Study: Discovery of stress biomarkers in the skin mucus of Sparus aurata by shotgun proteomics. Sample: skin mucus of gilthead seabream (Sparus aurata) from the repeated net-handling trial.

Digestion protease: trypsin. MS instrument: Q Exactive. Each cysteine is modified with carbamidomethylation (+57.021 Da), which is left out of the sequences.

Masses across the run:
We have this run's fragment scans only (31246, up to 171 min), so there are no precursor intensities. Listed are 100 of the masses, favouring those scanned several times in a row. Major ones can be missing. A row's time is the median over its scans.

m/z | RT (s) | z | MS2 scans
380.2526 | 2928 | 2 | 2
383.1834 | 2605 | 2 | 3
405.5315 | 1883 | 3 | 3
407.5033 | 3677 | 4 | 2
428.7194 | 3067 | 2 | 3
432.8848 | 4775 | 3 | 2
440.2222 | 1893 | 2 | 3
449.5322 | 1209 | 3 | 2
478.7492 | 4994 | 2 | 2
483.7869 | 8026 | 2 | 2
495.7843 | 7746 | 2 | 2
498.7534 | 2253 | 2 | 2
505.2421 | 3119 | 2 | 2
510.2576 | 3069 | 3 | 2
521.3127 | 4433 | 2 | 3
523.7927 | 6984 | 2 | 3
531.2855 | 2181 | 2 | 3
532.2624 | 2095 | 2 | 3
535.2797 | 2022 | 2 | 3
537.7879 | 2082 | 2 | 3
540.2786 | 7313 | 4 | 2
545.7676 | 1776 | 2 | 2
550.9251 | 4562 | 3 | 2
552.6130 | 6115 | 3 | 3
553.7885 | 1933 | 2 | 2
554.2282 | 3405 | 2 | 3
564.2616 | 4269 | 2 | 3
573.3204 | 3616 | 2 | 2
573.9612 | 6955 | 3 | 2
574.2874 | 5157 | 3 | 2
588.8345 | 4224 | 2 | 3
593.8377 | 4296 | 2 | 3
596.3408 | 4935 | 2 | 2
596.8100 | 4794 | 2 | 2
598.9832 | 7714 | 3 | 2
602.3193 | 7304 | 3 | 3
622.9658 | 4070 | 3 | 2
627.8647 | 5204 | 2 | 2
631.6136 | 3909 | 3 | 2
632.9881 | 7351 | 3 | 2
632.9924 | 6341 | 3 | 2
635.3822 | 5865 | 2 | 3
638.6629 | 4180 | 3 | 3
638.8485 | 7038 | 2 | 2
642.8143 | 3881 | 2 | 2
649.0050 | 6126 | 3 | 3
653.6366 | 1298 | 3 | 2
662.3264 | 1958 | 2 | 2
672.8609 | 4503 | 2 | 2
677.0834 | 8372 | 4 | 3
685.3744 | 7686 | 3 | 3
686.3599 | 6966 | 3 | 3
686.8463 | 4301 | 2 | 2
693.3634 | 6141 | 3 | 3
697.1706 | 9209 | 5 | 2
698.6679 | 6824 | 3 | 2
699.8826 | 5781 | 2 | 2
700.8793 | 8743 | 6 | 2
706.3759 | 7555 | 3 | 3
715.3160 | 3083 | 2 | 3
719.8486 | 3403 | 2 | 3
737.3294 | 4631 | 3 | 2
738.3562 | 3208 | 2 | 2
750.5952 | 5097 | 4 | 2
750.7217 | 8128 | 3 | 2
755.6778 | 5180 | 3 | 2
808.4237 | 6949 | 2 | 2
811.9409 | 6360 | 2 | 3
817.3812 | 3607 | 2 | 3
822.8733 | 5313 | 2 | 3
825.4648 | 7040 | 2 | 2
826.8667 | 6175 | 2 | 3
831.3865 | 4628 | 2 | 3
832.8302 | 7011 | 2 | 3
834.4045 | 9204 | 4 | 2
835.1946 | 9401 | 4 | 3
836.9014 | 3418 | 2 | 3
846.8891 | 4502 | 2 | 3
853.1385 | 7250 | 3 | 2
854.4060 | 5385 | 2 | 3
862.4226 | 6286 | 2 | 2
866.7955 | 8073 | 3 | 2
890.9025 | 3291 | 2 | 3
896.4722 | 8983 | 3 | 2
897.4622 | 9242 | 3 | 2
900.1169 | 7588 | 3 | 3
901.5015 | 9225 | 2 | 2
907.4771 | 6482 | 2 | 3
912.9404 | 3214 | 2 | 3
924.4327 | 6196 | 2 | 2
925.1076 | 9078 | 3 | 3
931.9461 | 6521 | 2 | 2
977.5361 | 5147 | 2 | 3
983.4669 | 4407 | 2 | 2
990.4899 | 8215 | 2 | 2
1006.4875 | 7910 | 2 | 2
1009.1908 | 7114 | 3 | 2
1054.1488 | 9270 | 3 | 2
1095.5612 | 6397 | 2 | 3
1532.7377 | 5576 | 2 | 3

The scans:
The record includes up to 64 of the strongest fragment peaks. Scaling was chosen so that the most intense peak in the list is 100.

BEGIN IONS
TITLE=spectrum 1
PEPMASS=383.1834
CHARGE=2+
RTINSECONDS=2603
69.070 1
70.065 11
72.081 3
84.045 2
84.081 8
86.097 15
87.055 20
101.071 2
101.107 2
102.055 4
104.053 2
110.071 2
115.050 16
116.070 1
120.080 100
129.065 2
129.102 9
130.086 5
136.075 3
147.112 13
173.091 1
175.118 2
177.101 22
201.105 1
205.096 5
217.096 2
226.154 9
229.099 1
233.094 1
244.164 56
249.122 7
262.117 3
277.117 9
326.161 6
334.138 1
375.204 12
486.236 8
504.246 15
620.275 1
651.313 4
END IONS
Possible sequences: {"GGFEMPK": "high, 99%"}
Fragment matches: [(120.080, "imm. F"), (244.164, "y2"), (177.101, "int GF-CO"), (87.055, "a2"), (115.050, "b2"), (504.246, "y4"), (147.112, "y1"), (375.204, "y3"), (70.065, "imm. P"), (277.117, "int FE"), (129.102, "y1-H2O"), (226.154, "y2-H2O"), (84.081, "imm. K-NH3"), (486.236, "y4-H2O"), (249.122, "int FE-CO"), (326.161, "y5 2+"), (205.096, "int GF"), (130.086, "y1-NH3"), (102.055, "imm. E"), (651.313, "y5"), (262.117, "b3"), (104.053, "imm. M"), (101.107, "imm. K"), (84.045, "imm. E-H2O"), (229.099, "int MP"), (201.105, "int MP-CO"), (334.138, "int GFE")]

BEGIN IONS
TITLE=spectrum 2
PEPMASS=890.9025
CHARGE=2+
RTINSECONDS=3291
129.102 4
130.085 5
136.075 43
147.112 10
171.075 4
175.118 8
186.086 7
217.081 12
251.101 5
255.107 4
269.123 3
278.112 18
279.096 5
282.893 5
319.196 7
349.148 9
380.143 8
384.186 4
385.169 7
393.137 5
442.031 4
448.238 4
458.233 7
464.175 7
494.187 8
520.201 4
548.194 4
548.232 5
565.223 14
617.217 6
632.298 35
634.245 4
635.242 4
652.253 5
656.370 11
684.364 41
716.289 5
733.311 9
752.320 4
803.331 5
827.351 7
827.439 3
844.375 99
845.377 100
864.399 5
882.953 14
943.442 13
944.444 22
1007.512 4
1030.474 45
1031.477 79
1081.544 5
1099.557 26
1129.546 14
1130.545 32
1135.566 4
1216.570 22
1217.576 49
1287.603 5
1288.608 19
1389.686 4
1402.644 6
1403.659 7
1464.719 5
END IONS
Possible sequences: {"TDYNASVSVPDSSGPER": "high, 99%"}
Fragment matches: [(845.377, "y8 13C"), (844.375, "y8"), (1030.474, "y10"), (136.075, "imm. Y"), (632.298, "y6"), (1216.570, "y12"), (565.223, "b5"), (1129.546, "y11"), (943.442, "y9"), (217.081, "b2"), (733.311, "b7-H2O"), (349.148, "int YNA"), (175.118, "y1"), (494.187, "b4"), (380.143, "b3"), (827.351, "y8-NH3"), (458.233, "y4"), (464.175, "int DYNA"), (652.253, "b6"), (1287.603, "y13"), (393.137, "int DYN"), (548.194, "b5-NH3"), (384.186, "y3-NH3"), (634.245, "b6-H2O")]

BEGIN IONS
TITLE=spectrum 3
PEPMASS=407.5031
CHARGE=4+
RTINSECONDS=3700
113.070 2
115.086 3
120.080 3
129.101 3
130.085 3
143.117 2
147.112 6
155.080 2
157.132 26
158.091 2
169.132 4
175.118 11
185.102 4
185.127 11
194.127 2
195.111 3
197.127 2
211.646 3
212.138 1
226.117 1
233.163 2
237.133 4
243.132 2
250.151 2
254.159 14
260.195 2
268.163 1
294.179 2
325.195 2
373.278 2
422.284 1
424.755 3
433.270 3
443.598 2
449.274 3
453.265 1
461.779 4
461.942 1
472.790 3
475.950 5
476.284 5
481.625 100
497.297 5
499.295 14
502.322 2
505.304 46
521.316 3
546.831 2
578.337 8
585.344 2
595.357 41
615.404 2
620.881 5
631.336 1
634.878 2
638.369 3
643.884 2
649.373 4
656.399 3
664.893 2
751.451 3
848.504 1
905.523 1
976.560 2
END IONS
Possible sequences: {"IAPRPVAGPLRPQVR": "high, 99%"}
Fragment matches: [(481.625, "y13 3+"), (505.304, "y14 3+"), (595.357, "y11 2+"), (157.132, "a2"), (499.295, "y4"), (254.159, "int PR"), (185.127, "b2"), (175.118, "y1"), (578.337, "int PRPVAG"), (497.297, "y9 2+"), (461.779, "y8 2+"), (169.132, "int PV-CO"), (638.369, "y5-NH3"), (449.274, "y12 3+"), (433.270, "y7 2+"), (521.316, "int PRPVA"), (751.451, "y6-NH3"), (424.755, "y7-NH3 2+"), (664.893, "y12-NH3 2+"), (197.127, "int PV"), (976.560, "y9-NH3"), (155.080, "int GP"), (158.091, "y1-NH3"), (546.831, "y10 2+"), (250.151, "y4 2+"), (325.195, "int APR"), (226.117, "int PQ"), (848.504, "y7-NH3"), (905.523, "y8-NH3"), (453.265, "y8-NH3 2+"), (268.163, "int PVA")]

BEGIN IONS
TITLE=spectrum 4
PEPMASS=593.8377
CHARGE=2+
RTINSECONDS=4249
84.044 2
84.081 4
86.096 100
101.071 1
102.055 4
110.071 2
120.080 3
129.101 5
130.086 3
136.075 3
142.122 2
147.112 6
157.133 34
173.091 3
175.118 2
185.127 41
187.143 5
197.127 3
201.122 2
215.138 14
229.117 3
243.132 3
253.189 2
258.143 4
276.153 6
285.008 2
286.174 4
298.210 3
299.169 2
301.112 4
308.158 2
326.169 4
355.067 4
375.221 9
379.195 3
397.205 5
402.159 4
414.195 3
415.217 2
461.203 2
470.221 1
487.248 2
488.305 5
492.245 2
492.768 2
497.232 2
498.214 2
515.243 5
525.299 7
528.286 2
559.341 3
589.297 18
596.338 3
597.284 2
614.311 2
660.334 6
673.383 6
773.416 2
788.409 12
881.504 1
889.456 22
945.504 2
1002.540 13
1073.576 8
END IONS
Possible sequences: {"IALTDNALVEK": "high, 99%"}
Fragment matches: [(86.096, "imm. L/I"), (185.127, "b2"), (157.133, "a2"), (889.456, "y8"), (215.138, "int LT"), (1002.540, "y9"), (788.409, "y7"), (375.221, "y3"), (1073.576, "y10"), (147.112, "y1"), (673.383, "y6"), (276.153, "y2"), (129.101, "y1-H2O"), (187.143, "int LT-CO"), (488.305, "y4"), (258.143, "y2-H2O"), (84.081, "imm. K-NH3"), (402.159, "int TDNA"), (286.174, "int ALT"), (102.055, "imm. E"), (301.112, "int DNA"), (414.195, "int DNAL"), (559.341, "y5"), (197.127, "int LT-H2O"), (130.086, "y1-NH3"), (229.117, "int VE"), (298.210, "b3"), (84.044, "imm. E-H2O"), (299.169, "int NAL"), (528.286, "y10-H2O 2+"), (201.122, "int VE-CO"), (492.768, "y9-H2O 2+")]

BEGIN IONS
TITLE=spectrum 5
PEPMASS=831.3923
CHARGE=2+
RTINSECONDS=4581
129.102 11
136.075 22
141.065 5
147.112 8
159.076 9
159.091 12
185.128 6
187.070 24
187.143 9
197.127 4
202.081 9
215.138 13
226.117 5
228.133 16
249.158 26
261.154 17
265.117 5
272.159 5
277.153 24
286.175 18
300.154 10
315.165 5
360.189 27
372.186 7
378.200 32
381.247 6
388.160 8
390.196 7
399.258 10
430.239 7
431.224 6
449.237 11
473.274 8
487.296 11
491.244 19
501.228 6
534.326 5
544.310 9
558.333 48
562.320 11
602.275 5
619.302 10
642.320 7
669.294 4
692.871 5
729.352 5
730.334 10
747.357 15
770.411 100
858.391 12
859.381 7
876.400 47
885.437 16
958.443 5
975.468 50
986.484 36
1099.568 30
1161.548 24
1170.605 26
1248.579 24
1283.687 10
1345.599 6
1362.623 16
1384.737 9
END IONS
Possible sequences: {"GEINSWVEQQTENK": "high, 99%"}
Fragment matches: [(975.468, "y8"), (876.400, "y7"), (187.070, "b2"), (1161.548, "y9"), (1248.579, "y10"), (491.244, "y4"), (261.154, "y2"), (1362.623, "y11"), (747.357, "y6"), (858.391, "y7-H2O"), (159.091, "imm. W"), (129.102, "y1-H2O"), (619.302, "y5"), (300.154, "b3"), (730.334, "y6-NH3"), (159.076, "a2"), (147.112, "y1"), (388.160, "int NSW"), (859.381, "y7-NH3"), (372.186, "y3-H2O"), (390.196, "y3"), (1345.599, "y11-NH3"), (501.228, "b5"), (602.275, "y5-NH3"), (729.352, "y6-H2O"), (315.165, "int INS"), (958.443, "y8-NH3"), (272.159, "a3"), (669.294, "b6-H2O")]
Looks chimeric with: LYTLALTDPDAPSRK (2+), giving b2 277.153, b3 378.200, y4 487.296, y5 558.333, b5 562.320, y7 770.411, y8 885.437, y9 986.484, y10 1099.568, y11 1170.605, y12 1283.687, y13 1384.737

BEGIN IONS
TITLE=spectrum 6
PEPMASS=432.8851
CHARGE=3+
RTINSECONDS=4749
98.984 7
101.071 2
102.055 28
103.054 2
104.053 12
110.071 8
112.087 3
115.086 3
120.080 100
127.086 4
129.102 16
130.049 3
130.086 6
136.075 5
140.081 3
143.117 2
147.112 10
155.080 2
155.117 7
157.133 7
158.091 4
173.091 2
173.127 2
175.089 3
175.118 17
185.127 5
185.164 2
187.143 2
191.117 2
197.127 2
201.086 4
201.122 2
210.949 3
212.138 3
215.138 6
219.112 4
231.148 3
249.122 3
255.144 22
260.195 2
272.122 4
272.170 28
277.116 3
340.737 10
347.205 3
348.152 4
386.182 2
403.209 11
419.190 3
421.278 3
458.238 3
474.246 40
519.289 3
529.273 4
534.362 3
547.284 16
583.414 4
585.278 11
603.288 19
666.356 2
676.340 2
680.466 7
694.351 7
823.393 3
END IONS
Possible sequences: {"KFAEAFEAMPR": "high, 99%"}
Fragment matches: [(120.080, "imm. F"), (474.246, "y4"), (272.170, "y2"), (102.055, "imm. E"), (255.144, "y2-NH3"), (603.288, "y5"), (175.118, "y1"), (547.284, "b5"), (104.053, "imm. M"), (585.278, "y5-H2O"), (403.209, "y3"), (694.351, "b6"), (529.273, "b5-H2O"), (201.086, "int AE"), (348.152, "int FAE"), (158.091, "y1-NH3"), (219.112, "int FA"), (272.122, "int AEA"), (519.289, "a5"), (277.116, "int FE"), (419.190, "int FAEA"), (249.122, "int FE-CO"), (112.087, "imm. R-NH3"), (823.393, "b7"), (347.205, "b3"), (458.238, "b4-H2O"), (191.117, "int FA-CO"), (666.356, "a6"), (386.182, "y3-NH3"), (676.340, "b6-H2O"), (173.091, "int AE-CO")]

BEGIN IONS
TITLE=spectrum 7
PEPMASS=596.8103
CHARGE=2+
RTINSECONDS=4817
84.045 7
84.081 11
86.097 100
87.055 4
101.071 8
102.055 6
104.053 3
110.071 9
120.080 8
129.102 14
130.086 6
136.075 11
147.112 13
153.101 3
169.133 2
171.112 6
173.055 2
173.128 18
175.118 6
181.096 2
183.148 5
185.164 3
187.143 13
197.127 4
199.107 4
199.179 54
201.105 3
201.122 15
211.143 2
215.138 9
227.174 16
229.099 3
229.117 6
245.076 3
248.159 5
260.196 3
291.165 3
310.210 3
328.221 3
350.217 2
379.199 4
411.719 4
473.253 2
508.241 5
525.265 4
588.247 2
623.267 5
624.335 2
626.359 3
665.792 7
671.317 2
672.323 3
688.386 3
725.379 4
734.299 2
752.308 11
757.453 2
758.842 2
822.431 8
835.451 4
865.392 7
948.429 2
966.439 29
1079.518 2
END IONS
Possible sequences: {"LITLEDEMTK": "high, 99%"}
Fragment matches: [(86.097, "imm. L/I"), (199.179, "a2"), (966.439, "y8"), (227.174, "b2"), (129.102, "y1-H2O"), (187.143, "int IT-CO"), (147.112, "y1"), (752.308, "y6"), (84.081, "imm. K-NH3"), (215.138, "int IT"), (865.392, "y7"), (84.045, "imm. E-H2O"), (102.055, "imm. E"), (130.086, "y1-NH3"), (508.241, "y4"), (623.267, "y5"), (248.159, "y2"), (379.199, "y3"), (197.127, "int IT-H2O"), (104.053, "imm. M"), (328.221, "b3"), (245.076, "int ED"), (310.210, "b3-H2O"), (948.429, "y8-H2O"), (734.299, "y6-H2O"), (1079.518, "y9")]

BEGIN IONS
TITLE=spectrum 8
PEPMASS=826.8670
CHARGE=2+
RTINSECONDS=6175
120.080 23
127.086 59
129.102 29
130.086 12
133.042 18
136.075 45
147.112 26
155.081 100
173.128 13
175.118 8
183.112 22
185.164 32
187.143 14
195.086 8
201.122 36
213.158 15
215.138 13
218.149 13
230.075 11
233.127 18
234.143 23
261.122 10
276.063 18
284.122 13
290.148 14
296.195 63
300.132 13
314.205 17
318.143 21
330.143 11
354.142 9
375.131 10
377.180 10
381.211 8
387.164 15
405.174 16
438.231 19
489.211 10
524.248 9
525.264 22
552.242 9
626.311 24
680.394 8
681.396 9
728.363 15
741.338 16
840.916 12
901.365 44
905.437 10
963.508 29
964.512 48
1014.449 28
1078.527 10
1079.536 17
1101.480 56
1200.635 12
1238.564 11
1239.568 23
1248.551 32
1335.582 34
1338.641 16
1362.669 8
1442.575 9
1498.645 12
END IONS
Possible sequences: {"GPYSFSICDTSGFSK": "high, 99%"}
Fragment matches: [(155.081, "b2"), (127.086, "a2"), (1101.480, "y10"), (136.075, "imm. Y"), (901.365, "y8"), (1335.582, "y12"), (1248.551, "y11"), (129.102, "y1-H2O"), (1014.449, "y9"), (147.112, "y1"), (626.311, "y6"), (234.143, "y2"), (120.080, "imm. F"), (525.264, "y5"), (318.143, "b3"), (438.231, "y4"), (233.127, "int PY-CO"), (276.063, "int CD"), (133.042, "imm. C(cam)"), (405.174, "b4"), (741.338, "y7"), (387.164, "b4-H2O"), (290.148, "a3"), (300.132, "b3-H2O"), (130.086, "y1-NH3"), (1498.645, "y13"), (377.180, "a4"), (261.122, "int PY"), (524.248, "a5"), (552.242, "b5"), (381.211, "y3")]
Looks chimeric with: VTIVCDPADYSLVAK (2+), giving b2 201.122, y2 218.149, b3 314.205, y6 680.394, y9 963.508, y11 1238.564

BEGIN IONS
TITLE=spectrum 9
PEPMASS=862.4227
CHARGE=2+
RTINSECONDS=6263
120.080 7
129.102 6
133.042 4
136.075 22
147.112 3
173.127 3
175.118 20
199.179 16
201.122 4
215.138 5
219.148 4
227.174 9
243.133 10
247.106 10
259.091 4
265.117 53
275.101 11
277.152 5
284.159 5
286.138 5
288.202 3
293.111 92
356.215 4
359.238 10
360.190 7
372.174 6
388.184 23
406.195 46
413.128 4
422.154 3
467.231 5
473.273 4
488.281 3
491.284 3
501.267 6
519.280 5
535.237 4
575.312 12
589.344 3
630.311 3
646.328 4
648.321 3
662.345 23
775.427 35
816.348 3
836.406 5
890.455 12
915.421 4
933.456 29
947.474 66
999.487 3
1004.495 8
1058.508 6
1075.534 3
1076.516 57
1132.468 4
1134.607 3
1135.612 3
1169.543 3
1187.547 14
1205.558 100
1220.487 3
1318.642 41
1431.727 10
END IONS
Possible sequences: {"EYLIEEGDLSSEAIR": "high, 99%"}
Fragment matches: [(1205.558, "y11"), (293.111, "b2"), (947.474, "y9"), (1076.516, "y10"), (265.117, "a2"), (406.195, "b3"), (1318.642, "y12"), (775.427, "y7"), (388.184, "b3-H2O"), (662.345, "y6"), (136.075, "imm. Y"), (175.118, "y1"), (199.179, "int LI-CO"), (1187.547, "y11-H2O"), (890.455, "y8"), (575.312, "y5"), (275.101, "b2-H2O"), (1431.727, "y13"), (243.133, "int IE"), (359.238, "y3"), (227.174, "int LI"), (1058.508, "y10-H2O"), (501.267, "b4-H2O"), (372.174, "int IEE"), (519.280, "b4"), (215.138, "int IE-CO"), (286.138, "int GDL"), (277.152, "int YL"), (356.215, "int LIE"), (201.122, "int LS"), (259.091, "int EE"), (488.281, "y4"), (288.202, "y2"), (173.127, "int LS-CO"), (630.311, "b5-H2O"), (491.284, "a4"), (648.321, "b5")]

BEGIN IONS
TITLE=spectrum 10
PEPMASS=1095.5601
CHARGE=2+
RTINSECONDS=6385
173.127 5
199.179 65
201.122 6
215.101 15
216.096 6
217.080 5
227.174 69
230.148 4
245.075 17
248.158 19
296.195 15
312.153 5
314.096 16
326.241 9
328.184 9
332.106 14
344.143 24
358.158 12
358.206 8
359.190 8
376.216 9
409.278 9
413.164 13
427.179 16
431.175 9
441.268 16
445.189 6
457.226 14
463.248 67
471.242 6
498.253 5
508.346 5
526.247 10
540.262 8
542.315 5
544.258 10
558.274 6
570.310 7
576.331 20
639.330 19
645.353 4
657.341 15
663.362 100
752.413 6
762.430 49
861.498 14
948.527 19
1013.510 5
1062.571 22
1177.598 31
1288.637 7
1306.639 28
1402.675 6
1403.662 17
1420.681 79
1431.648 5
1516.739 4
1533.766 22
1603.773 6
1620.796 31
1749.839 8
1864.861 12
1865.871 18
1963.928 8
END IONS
Possible sequences: {"LIVDESINEDNSVVSLSQTK": "high, 99%"}
Fragment matches: [(663.362, "y6"), (1420.681, "y13"), (227.174, "b2"), (463.248, "y4"), (199.179, "a2"), (762.430, "y7"), (1177.598, "y11"), (1620.796, "y15"), (1306.639, "y12"), (344.143, "int VDE"), (1533.766, "y14"), (1062.571, "y10"), (576.331, "y5"), (639.330, "b6-H2O"), (248.158, "y2"), (948.527, "y9"), (1865.871, "y17 13C"), (1403.662, "y13-NH3"), (245.075, "int DE"), (314.096, "int DES-H2O"), (441.268, "b4"), (215.101, "int VD"), (657.341, "b6"), (332.106, "int DES"), (861.498, "y8"), (457.226, "int IVDE"), (1864.861, "y17"), (431.175, "int VDES"), (376.216, "y3"), (326.241, "b3"), (328.184, "int IVD"), (1749.839, "y16"), (358.206, "y3-H2O"), (359.190, "y3-NH3"), (1963.928, "y18"), (1288.637, "y12-H2O"), (570.310, "b5"), (1402.675, "y13-H2O"), (1603.773, "y15-NH3"), (445.189, "int DESI"), (201.122, "int SI"), (752.413, "b7-H2O"), (216.096, "int SQ"), (542.315, "a5"), (1013.510, "b9"), (173.127, "int SI-CO"), (217.080, "int ES"), (1516.739, "y14-NH3"), (645.353, "y6-H2O"), (230.148, "y2-H2O")]

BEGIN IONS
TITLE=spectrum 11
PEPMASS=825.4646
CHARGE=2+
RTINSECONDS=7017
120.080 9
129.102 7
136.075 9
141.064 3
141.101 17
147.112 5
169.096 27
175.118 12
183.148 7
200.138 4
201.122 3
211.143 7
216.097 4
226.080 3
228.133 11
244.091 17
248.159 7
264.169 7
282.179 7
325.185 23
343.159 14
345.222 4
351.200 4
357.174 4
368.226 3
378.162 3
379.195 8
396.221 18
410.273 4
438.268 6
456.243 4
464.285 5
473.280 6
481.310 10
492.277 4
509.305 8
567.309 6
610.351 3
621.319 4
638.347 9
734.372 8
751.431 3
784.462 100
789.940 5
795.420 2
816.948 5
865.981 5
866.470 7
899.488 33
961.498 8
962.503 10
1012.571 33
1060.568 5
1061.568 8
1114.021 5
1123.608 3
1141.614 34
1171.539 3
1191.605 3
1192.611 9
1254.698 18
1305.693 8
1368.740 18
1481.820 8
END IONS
Possible sequences: {"APLNLEIDPTIQAVR": "high, 99%"}
Fragment matches: [(784.462, "y7"), (1141.614, "y10"), (899.488, "y8"), (1012.571, "y9"), (169.096, "b2"), (325.185, "int PLN"), (1368.740, "y12"), (1254.698, "y11"), (396.221, "b4"), (141.101, "a2"), (175.118, "y1"), (228.133, "int LN"), (481.310, "a5"), (638.347, "b6"), (1305.693, "b12"), (509.305, "b5"), (1481.820, "y13"), (379.195, "b4-NH3"), (264.169, "b3-H2O"), (183.148, "int PL-CO"), (211.143, "int PL"), (282.179, "b3"), (567.309, "int PLNLE"), (438.268, "int PLNL"), (473.280, "y4"), (816.948, "parent-NH3 2+"), (789.940, "y14 2+"), (357.174, "int NLE"), (621.319, "b6-NH3"), (492.277, "b5-NH3"), (200.138, "int LN-CO"), (345.222, "y3"), (1123.608, "y10-H2O"), (368.226, "a4"), (751.431, "b7"), (610.351, "a6")]

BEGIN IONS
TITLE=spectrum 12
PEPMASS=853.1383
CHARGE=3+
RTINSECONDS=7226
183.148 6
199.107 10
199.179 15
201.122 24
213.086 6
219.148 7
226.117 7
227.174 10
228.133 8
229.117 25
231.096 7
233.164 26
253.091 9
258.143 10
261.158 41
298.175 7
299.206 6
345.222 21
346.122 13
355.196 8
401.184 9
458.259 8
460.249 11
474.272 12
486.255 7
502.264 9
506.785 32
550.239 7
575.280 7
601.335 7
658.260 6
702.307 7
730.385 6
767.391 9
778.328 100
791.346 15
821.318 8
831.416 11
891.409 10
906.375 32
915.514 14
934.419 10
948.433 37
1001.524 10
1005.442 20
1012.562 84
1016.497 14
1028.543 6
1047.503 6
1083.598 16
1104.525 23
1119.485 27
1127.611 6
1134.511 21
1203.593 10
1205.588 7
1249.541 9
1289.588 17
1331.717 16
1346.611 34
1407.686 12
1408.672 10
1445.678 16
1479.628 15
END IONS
Possible sequences: {"VETGVLKPGM[+15.9949]VVTFAPPQLTTEVK": "fairly high, 90%"}
Fragment matches: [(1012.562, "y9"), (506.785, "y9 2+"), (229.117, "b2"), (201.122, "a2"), (1083.598, "y10"), (1331.717, "y12"), (915.514, "y8"), (258.143, "int TGV"), (401.184, "int PGM[+15.9949]V"), (458.259, "y8 2+"), (486.255, "b5"), (1127.611, "b11"), (1028.543, "b10")]
Looks chimeric with: LFVGGLNVDTDDDGLR (2+), giving b2 261.158, y3 345.222, y4 460.249, b5 474.272, y5 575.280, y7 791.346, y8 906.375, y9 1005.442, y10 1119.485, y12 1289.588, y13 1346.611, y14 1445.678

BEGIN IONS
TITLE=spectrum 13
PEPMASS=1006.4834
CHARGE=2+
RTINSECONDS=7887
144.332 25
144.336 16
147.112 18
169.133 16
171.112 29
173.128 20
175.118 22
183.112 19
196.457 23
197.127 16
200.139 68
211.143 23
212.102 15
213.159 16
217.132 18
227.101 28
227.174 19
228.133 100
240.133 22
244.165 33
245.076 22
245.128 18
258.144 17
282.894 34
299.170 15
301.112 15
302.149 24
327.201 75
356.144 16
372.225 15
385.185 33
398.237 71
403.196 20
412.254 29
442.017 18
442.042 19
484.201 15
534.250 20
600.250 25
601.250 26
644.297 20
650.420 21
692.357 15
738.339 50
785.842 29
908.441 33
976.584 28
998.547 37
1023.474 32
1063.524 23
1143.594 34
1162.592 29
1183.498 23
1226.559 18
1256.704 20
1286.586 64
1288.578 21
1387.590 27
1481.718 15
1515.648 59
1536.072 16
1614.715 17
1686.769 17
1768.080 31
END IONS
Possible sequences: {"NIVAVGAGFCDGLGFGDNTK": "high, 99%"}
Fragment matches: [(228.133, "b2"), (327.201, "b3"), (398.237, "b4"), (200.139, "a2"), (1515.648, "y15"), (738.339, "y7"), (908.441, "y9"), (1023.474, "y10"), (1387.590, "y13"), (1183.498, "y11"), (534.250, "y5"), (147.112, "y1"), (1614.715, "y16"), (299.170, "int AVGA")]
Looks chimeric with: LLSEKYDDVVPFGTYPEEQFDEPAPK (3+), giving b2 227.174, y2 244.165, y4 412.254, b9 1063.524, b10 1162.592, y11 1286.586

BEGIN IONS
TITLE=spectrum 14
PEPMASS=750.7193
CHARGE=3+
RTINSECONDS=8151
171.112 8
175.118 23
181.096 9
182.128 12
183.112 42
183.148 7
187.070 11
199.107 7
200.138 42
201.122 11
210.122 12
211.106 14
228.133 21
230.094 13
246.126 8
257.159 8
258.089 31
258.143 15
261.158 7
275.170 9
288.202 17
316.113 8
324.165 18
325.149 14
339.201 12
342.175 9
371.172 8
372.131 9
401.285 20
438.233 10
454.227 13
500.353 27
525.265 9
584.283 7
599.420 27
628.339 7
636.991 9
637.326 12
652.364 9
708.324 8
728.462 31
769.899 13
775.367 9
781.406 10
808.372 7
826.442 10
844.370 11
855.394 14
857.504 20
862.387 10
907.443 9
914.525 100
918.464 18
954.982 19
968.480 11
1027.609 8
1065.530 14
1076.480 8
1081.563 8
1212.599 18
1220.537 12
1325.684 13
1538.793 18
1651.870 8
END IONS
Possible sequences: {"QVNPCIGGVIFFHETLYQK": "high, 99%"}
Fragment matches: [(200.138, "a2"), (228.133, "b2"), (954.982, "y16 2+"), (1538.793, "y13"), (324.165, "b3-H2O"), (1212.599, "y9"), (918.464, "y7"), (258.143, "y2-NH3"), (325.149, "b3-NH3"), (1065.530, "y8"), (211.106, "b2-NH3"), (1325.684, "y10"), (769.899, "y13 2+"), (637.326, "y16 3+ 13C"), (210.122, "b2-H2O"), (781.406, "y6"), (438.233, "y3"), (826.442, "y14 2+"), (652.364, "y5"), (636.991, "y16 3+"), (907.443, "b9-H2O"), (342.175, "b3"), (372.131, "int NPC"), (275.170, "y2"), (371.172, "int PCI"), (257.159, "y2-H2O"), (1651.870, "y14"), (808.372, "b8-H2O"), (584.283, "int PCIGGV")]

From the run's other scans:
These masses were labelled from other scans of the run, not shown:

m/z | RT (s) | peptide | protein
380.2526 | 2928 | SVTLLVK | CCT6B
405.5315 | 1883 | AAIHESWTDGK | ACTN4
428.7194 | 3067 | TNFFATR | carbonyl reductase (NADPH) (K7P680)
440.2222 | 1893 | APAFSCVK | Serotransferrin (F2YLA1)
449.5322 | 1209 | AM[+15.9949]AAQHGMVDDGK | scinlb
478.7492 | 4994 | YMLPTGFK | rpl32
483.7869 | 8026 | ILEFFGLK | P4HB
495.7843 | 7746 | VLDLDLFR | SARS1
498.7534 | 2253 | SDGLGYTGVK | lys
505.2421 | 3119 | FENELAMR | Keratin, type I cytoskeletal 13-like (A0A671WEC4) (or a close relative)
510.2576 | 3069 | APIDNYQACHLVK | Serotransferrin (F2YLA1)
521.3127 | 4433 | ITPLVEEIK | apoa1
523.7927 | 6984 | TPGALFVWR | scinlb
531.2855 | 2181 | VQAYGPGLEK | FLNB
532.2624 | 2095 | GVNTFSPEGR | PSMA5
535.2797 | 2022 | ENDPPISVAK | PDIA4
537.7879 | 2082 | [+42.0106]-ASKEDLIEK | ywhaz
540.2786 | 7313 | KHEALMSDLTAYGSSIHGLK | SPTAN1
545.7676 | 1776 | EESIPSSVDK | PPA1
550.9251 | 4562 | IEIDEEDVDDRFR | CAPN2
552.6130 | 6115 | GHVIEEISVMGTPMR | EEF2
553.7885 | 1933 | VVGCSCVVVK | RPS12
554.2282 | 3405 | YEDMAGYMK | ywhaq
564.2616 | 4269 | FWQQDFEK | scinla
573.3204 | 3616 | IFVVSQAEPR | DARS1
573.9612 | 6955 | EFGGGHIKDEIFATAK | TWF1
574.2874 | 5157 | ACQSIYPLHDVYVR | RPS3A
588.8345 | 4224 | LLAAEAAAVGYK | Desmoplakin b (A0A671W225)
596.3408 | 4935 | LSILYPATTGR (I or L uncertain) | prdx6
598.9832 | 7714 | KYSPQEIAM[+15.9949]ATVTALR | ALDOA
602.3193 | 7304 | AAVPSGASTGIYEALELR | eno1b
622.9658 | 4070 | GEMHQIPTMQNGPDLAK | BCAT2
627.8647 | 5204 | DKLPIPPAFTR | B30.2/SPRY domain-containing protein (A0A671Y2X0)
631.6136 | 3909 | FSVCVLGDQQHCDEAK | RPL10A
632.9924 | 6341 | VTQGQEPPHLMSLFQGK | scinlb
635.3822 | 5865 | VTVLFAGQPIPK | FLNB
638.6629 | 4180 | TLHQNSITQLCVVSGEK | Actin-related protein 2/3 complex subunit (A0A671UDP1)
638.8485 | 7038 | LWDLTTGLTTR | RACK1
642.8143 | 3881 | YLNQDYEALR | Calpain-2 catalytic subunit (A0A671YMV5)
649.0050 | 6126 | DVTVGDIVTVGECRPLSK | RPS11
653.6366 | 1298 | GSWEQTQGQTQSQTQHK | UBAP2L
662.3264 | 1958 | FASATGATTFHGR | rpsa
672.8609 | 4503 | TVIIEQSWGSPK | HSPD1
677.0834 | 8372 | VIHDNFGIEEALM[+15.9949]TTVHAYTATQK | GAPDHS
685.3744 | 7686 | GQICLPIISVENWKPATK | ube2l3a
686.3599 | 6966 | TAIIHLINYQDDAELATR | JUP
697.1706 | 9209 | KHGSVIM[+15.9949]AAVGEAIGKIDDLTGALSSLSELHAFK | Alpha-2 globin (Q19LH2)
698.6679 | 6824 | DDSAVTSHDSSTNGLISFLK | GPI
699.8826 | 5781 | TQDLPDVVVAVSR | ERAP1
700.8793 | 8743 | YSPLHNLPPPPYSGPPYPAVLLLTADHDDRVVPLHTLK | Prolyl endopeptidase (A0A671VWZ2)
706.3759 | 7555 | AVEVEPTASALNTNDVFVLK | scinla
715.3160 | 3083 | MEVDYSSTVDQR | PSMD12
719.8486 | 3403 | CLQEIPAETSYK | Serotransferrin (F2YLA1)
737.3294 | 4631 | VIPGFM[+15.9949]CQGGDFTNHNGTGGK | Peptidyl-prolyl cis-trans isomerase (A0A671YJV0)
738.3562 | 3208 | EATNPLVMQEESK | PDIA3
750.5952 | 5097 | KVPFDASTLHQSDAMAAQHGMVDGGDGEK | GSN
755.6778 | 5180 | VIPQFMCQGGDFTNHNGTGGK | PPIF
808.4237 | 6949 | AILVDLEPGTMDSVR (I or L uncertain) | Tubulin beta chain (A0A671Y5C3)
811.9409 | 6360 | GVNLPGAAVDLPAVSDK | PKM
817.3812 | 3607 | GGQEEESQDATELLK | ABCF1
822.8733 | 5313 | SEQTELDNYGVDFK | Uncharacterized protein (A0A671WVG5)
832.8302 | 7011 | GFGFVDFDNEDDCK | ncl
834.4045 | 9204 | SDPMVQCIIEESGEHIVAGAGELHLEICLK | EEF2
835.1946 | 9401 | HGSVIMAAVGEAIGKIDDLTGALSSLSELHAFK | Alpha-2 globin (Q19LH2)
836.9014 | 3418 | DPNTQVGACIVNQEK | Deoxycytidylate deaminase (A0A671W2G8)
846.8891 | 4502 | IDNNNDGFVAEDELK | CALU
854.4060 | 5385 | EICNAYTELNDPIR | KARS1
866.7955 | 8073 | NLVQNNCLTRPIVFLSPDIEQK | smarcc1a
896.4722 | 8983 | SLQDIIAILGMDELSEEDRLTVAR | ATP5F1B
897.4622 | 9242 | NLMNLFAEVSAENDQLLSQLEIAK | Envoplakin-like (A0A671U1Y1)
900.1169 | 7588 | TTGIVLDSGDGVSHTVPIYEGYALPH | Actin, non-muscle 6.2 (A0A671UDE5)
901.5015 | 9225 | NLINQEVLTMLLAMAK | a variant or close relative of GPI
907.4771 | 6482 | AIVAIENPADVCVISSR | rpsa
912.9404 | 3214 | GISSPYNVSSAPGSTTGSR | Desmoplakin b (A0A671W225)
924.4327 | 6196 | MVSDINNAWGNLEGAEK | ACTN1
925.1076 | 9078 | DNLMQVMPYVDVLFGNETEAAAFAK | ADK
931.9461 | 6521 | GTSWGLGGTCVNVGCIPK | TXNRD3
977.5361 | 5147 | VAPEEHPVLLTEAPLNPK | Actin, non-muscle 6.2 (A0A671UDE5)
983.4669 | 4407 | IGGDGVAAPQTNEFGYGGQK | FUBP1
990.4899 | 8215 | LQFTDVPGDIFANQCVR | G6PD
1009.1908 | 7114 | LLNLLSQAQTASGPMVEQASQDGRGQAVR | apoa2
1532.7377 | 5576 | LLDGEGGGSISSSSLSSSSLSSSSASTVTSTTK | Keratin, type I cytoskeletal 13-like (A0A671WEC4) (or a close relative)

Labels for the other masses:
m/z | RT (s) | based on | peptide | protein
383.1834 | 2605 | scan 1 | GGFEMPK | AHNAK
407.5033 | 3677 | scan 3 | IAPRPVAGPLRPQVR | RPL13
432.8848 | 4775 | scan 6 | KFAEAFEAMPR | CCT8
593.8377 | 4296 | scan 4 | IALTDNALVEK | RPL7
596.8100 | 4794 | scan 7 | LITLEDEMTK | P4HB
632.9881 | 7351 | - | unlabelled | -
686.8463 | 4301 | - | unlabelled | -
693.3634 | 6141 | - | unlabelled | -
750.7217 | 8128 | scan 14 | QVNPCIGGVIFFHETLYQK | ALDOA
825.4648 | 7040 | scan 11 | APLNLEIDPTIQAVR | Cytoskeletal type II keratin 8 (A0A1S6JYS2)
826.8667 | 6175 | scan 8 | GPYSFSICDTSGFSK | uba7
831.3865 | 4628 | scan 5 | GEINSWVEQQTENK | SERPINB1
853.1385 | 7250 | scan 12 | VETGVLKPGM[+15.9949]VVTFAPPQLTTEVK | Elongation factor 1-alpha (A0A671YVJ2)
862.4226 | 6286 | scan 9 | EYLIEEGDLSSEAIR | Amine oxidase (A0A671U7Z9)
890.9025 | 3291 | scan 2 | TDYNASVSVPDSSGPER | HNRNPK
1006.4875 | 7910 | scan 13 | NIVAVGAGFCDGLGFGDNTK | Glycerol-3-phosphate dehydrogenase [NAD(+)] (A0A671WUQ5)
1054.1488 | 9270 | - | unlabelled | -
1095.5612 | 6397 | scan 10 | LIVDESINEDNSVVSLSQTK | VCP

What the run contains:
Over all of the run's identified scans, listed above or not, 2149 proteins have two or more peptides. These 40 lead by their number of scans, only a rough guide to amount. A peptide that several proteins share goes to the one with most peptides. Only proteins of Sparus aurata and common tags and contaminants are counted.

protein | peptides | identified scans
Actin, non-muscle 6.2 (LOC115581364, A0A671UDE5) | 58 | 681
Scinderin like a (scinla, A0A671V0U3) | 39 | 384
Keratin 5 (LOC115584555, A0A671UA90) | 40 | 376
Complement C1q-like protein 4 (LOC115589657, A0A671W0Q7) | 37 | 374
Keratin, type I cytoskeletal 13-like (LOC115575999, A0A671WEC4) | 66 | 345
Desmoplakin b (LOC115591463, A0A671W225) | 181 | 318
Filamin B (FLNB, A0A671XU40) | 112 | 254
AHNAK nucleoprotein (AHNAK, A0A671VWS5) | 136 | 211
Glyceraldehyde-3-phosphate dehydrogenase (GAPDHS, A0A671WFH9) | 23 | 202
Elongation factor 1-alpha (LOC115578801, A0A671YTW0) | 25 | 169
Scinderin like b (scinlb, A0A671XSP4) | 42 | 161
Heat shock protein 8 (HSPA8, A0A671U983) | 39 | 136
Inositol-1-monophosphatase (LOC115570187, A0A671WGG2) | 23 | 130
Elongation factor 2 (EEF2, A0A671UK57) | 46 | 124
Periplakin (PPL, A0A671V0I1) | 77 | 121
Tubulin alpha chain (LOC115577038, A0A671YW87) | 45 | 121
Filamin A (flna, A0A671TL89) | 76 | 113
Tubulin beta chain (A0A671YHJ9) | 22 | 113
Keratin, type II cytoskeletal 8-like (LOC115583920, A0A671XHD7) | 49 | 108
Actinin alpha 4 (ACTN4, A0A671WKF9) | 31 | 100
E1 ubiquitin-activating enzyme (uba1, A0A671UQN0) | 46 | 96
Calpastatin (cast, A0A671UB68) | 42 | 94
Transitional endoplasmic reticulum ATPase (VCP, A0A671VWG5) | 47 | 90
14-3-3 domain-containing protein (ywhaz, A0A671TNW1) | 18 | 90
Cytoplasmic dynein 1 heavy chain 1 (DYNC1H1, A0A671V6I0) | 73 | 89
Actinin, alpha 1 (ACTN1, A0A671YEA6) | 42 | 88
Bifunctional glutamate/proline--tRNA ligase (EPRS1, A0A671YUF6) | 49 | 84
Alpha-1,4 glucan phosphorylase (PYGL, A0A671WEA0) | 42 | 81
EF-hand domain-containing protein (A0A671W847) | 10 | 81
Clathrin heavy chain (cltca, A0A671V0B5) | 55 | 78
Myosin-9 (MYH9, A0A671YF98) | 58 | 77
Junction plakoglobin a (JUP, A0A671TTF4) | 37 | 76
Deoxycytidylate deaminase (LOC115581070, A0A671W2G8) | 14 | 75
Kinectin 1 (KTN1, A0A671USY5) | 44 | 73
Heat shock protein 90, alpha (cytosolic), class B member 1 (HSP90AB1, A0A671UEE4) | 38 | 73
protein-arginine deiminase (PADI1, A0A671YIK1) | 34 | 73
Calpain-1 catalytic subunit-like (LOC115565931, A0A671WT99) | 29 | 73
Spectrin alpha chain, non-erythrocytic 1 (SPTAN1, A0A671Y1M2) | 59 | 72
Keratin 97 (LOC115578798, A0A671TRP5) | 36 | 71
Keratin 15 (krt94, A0A671TYG0) | 24 | 71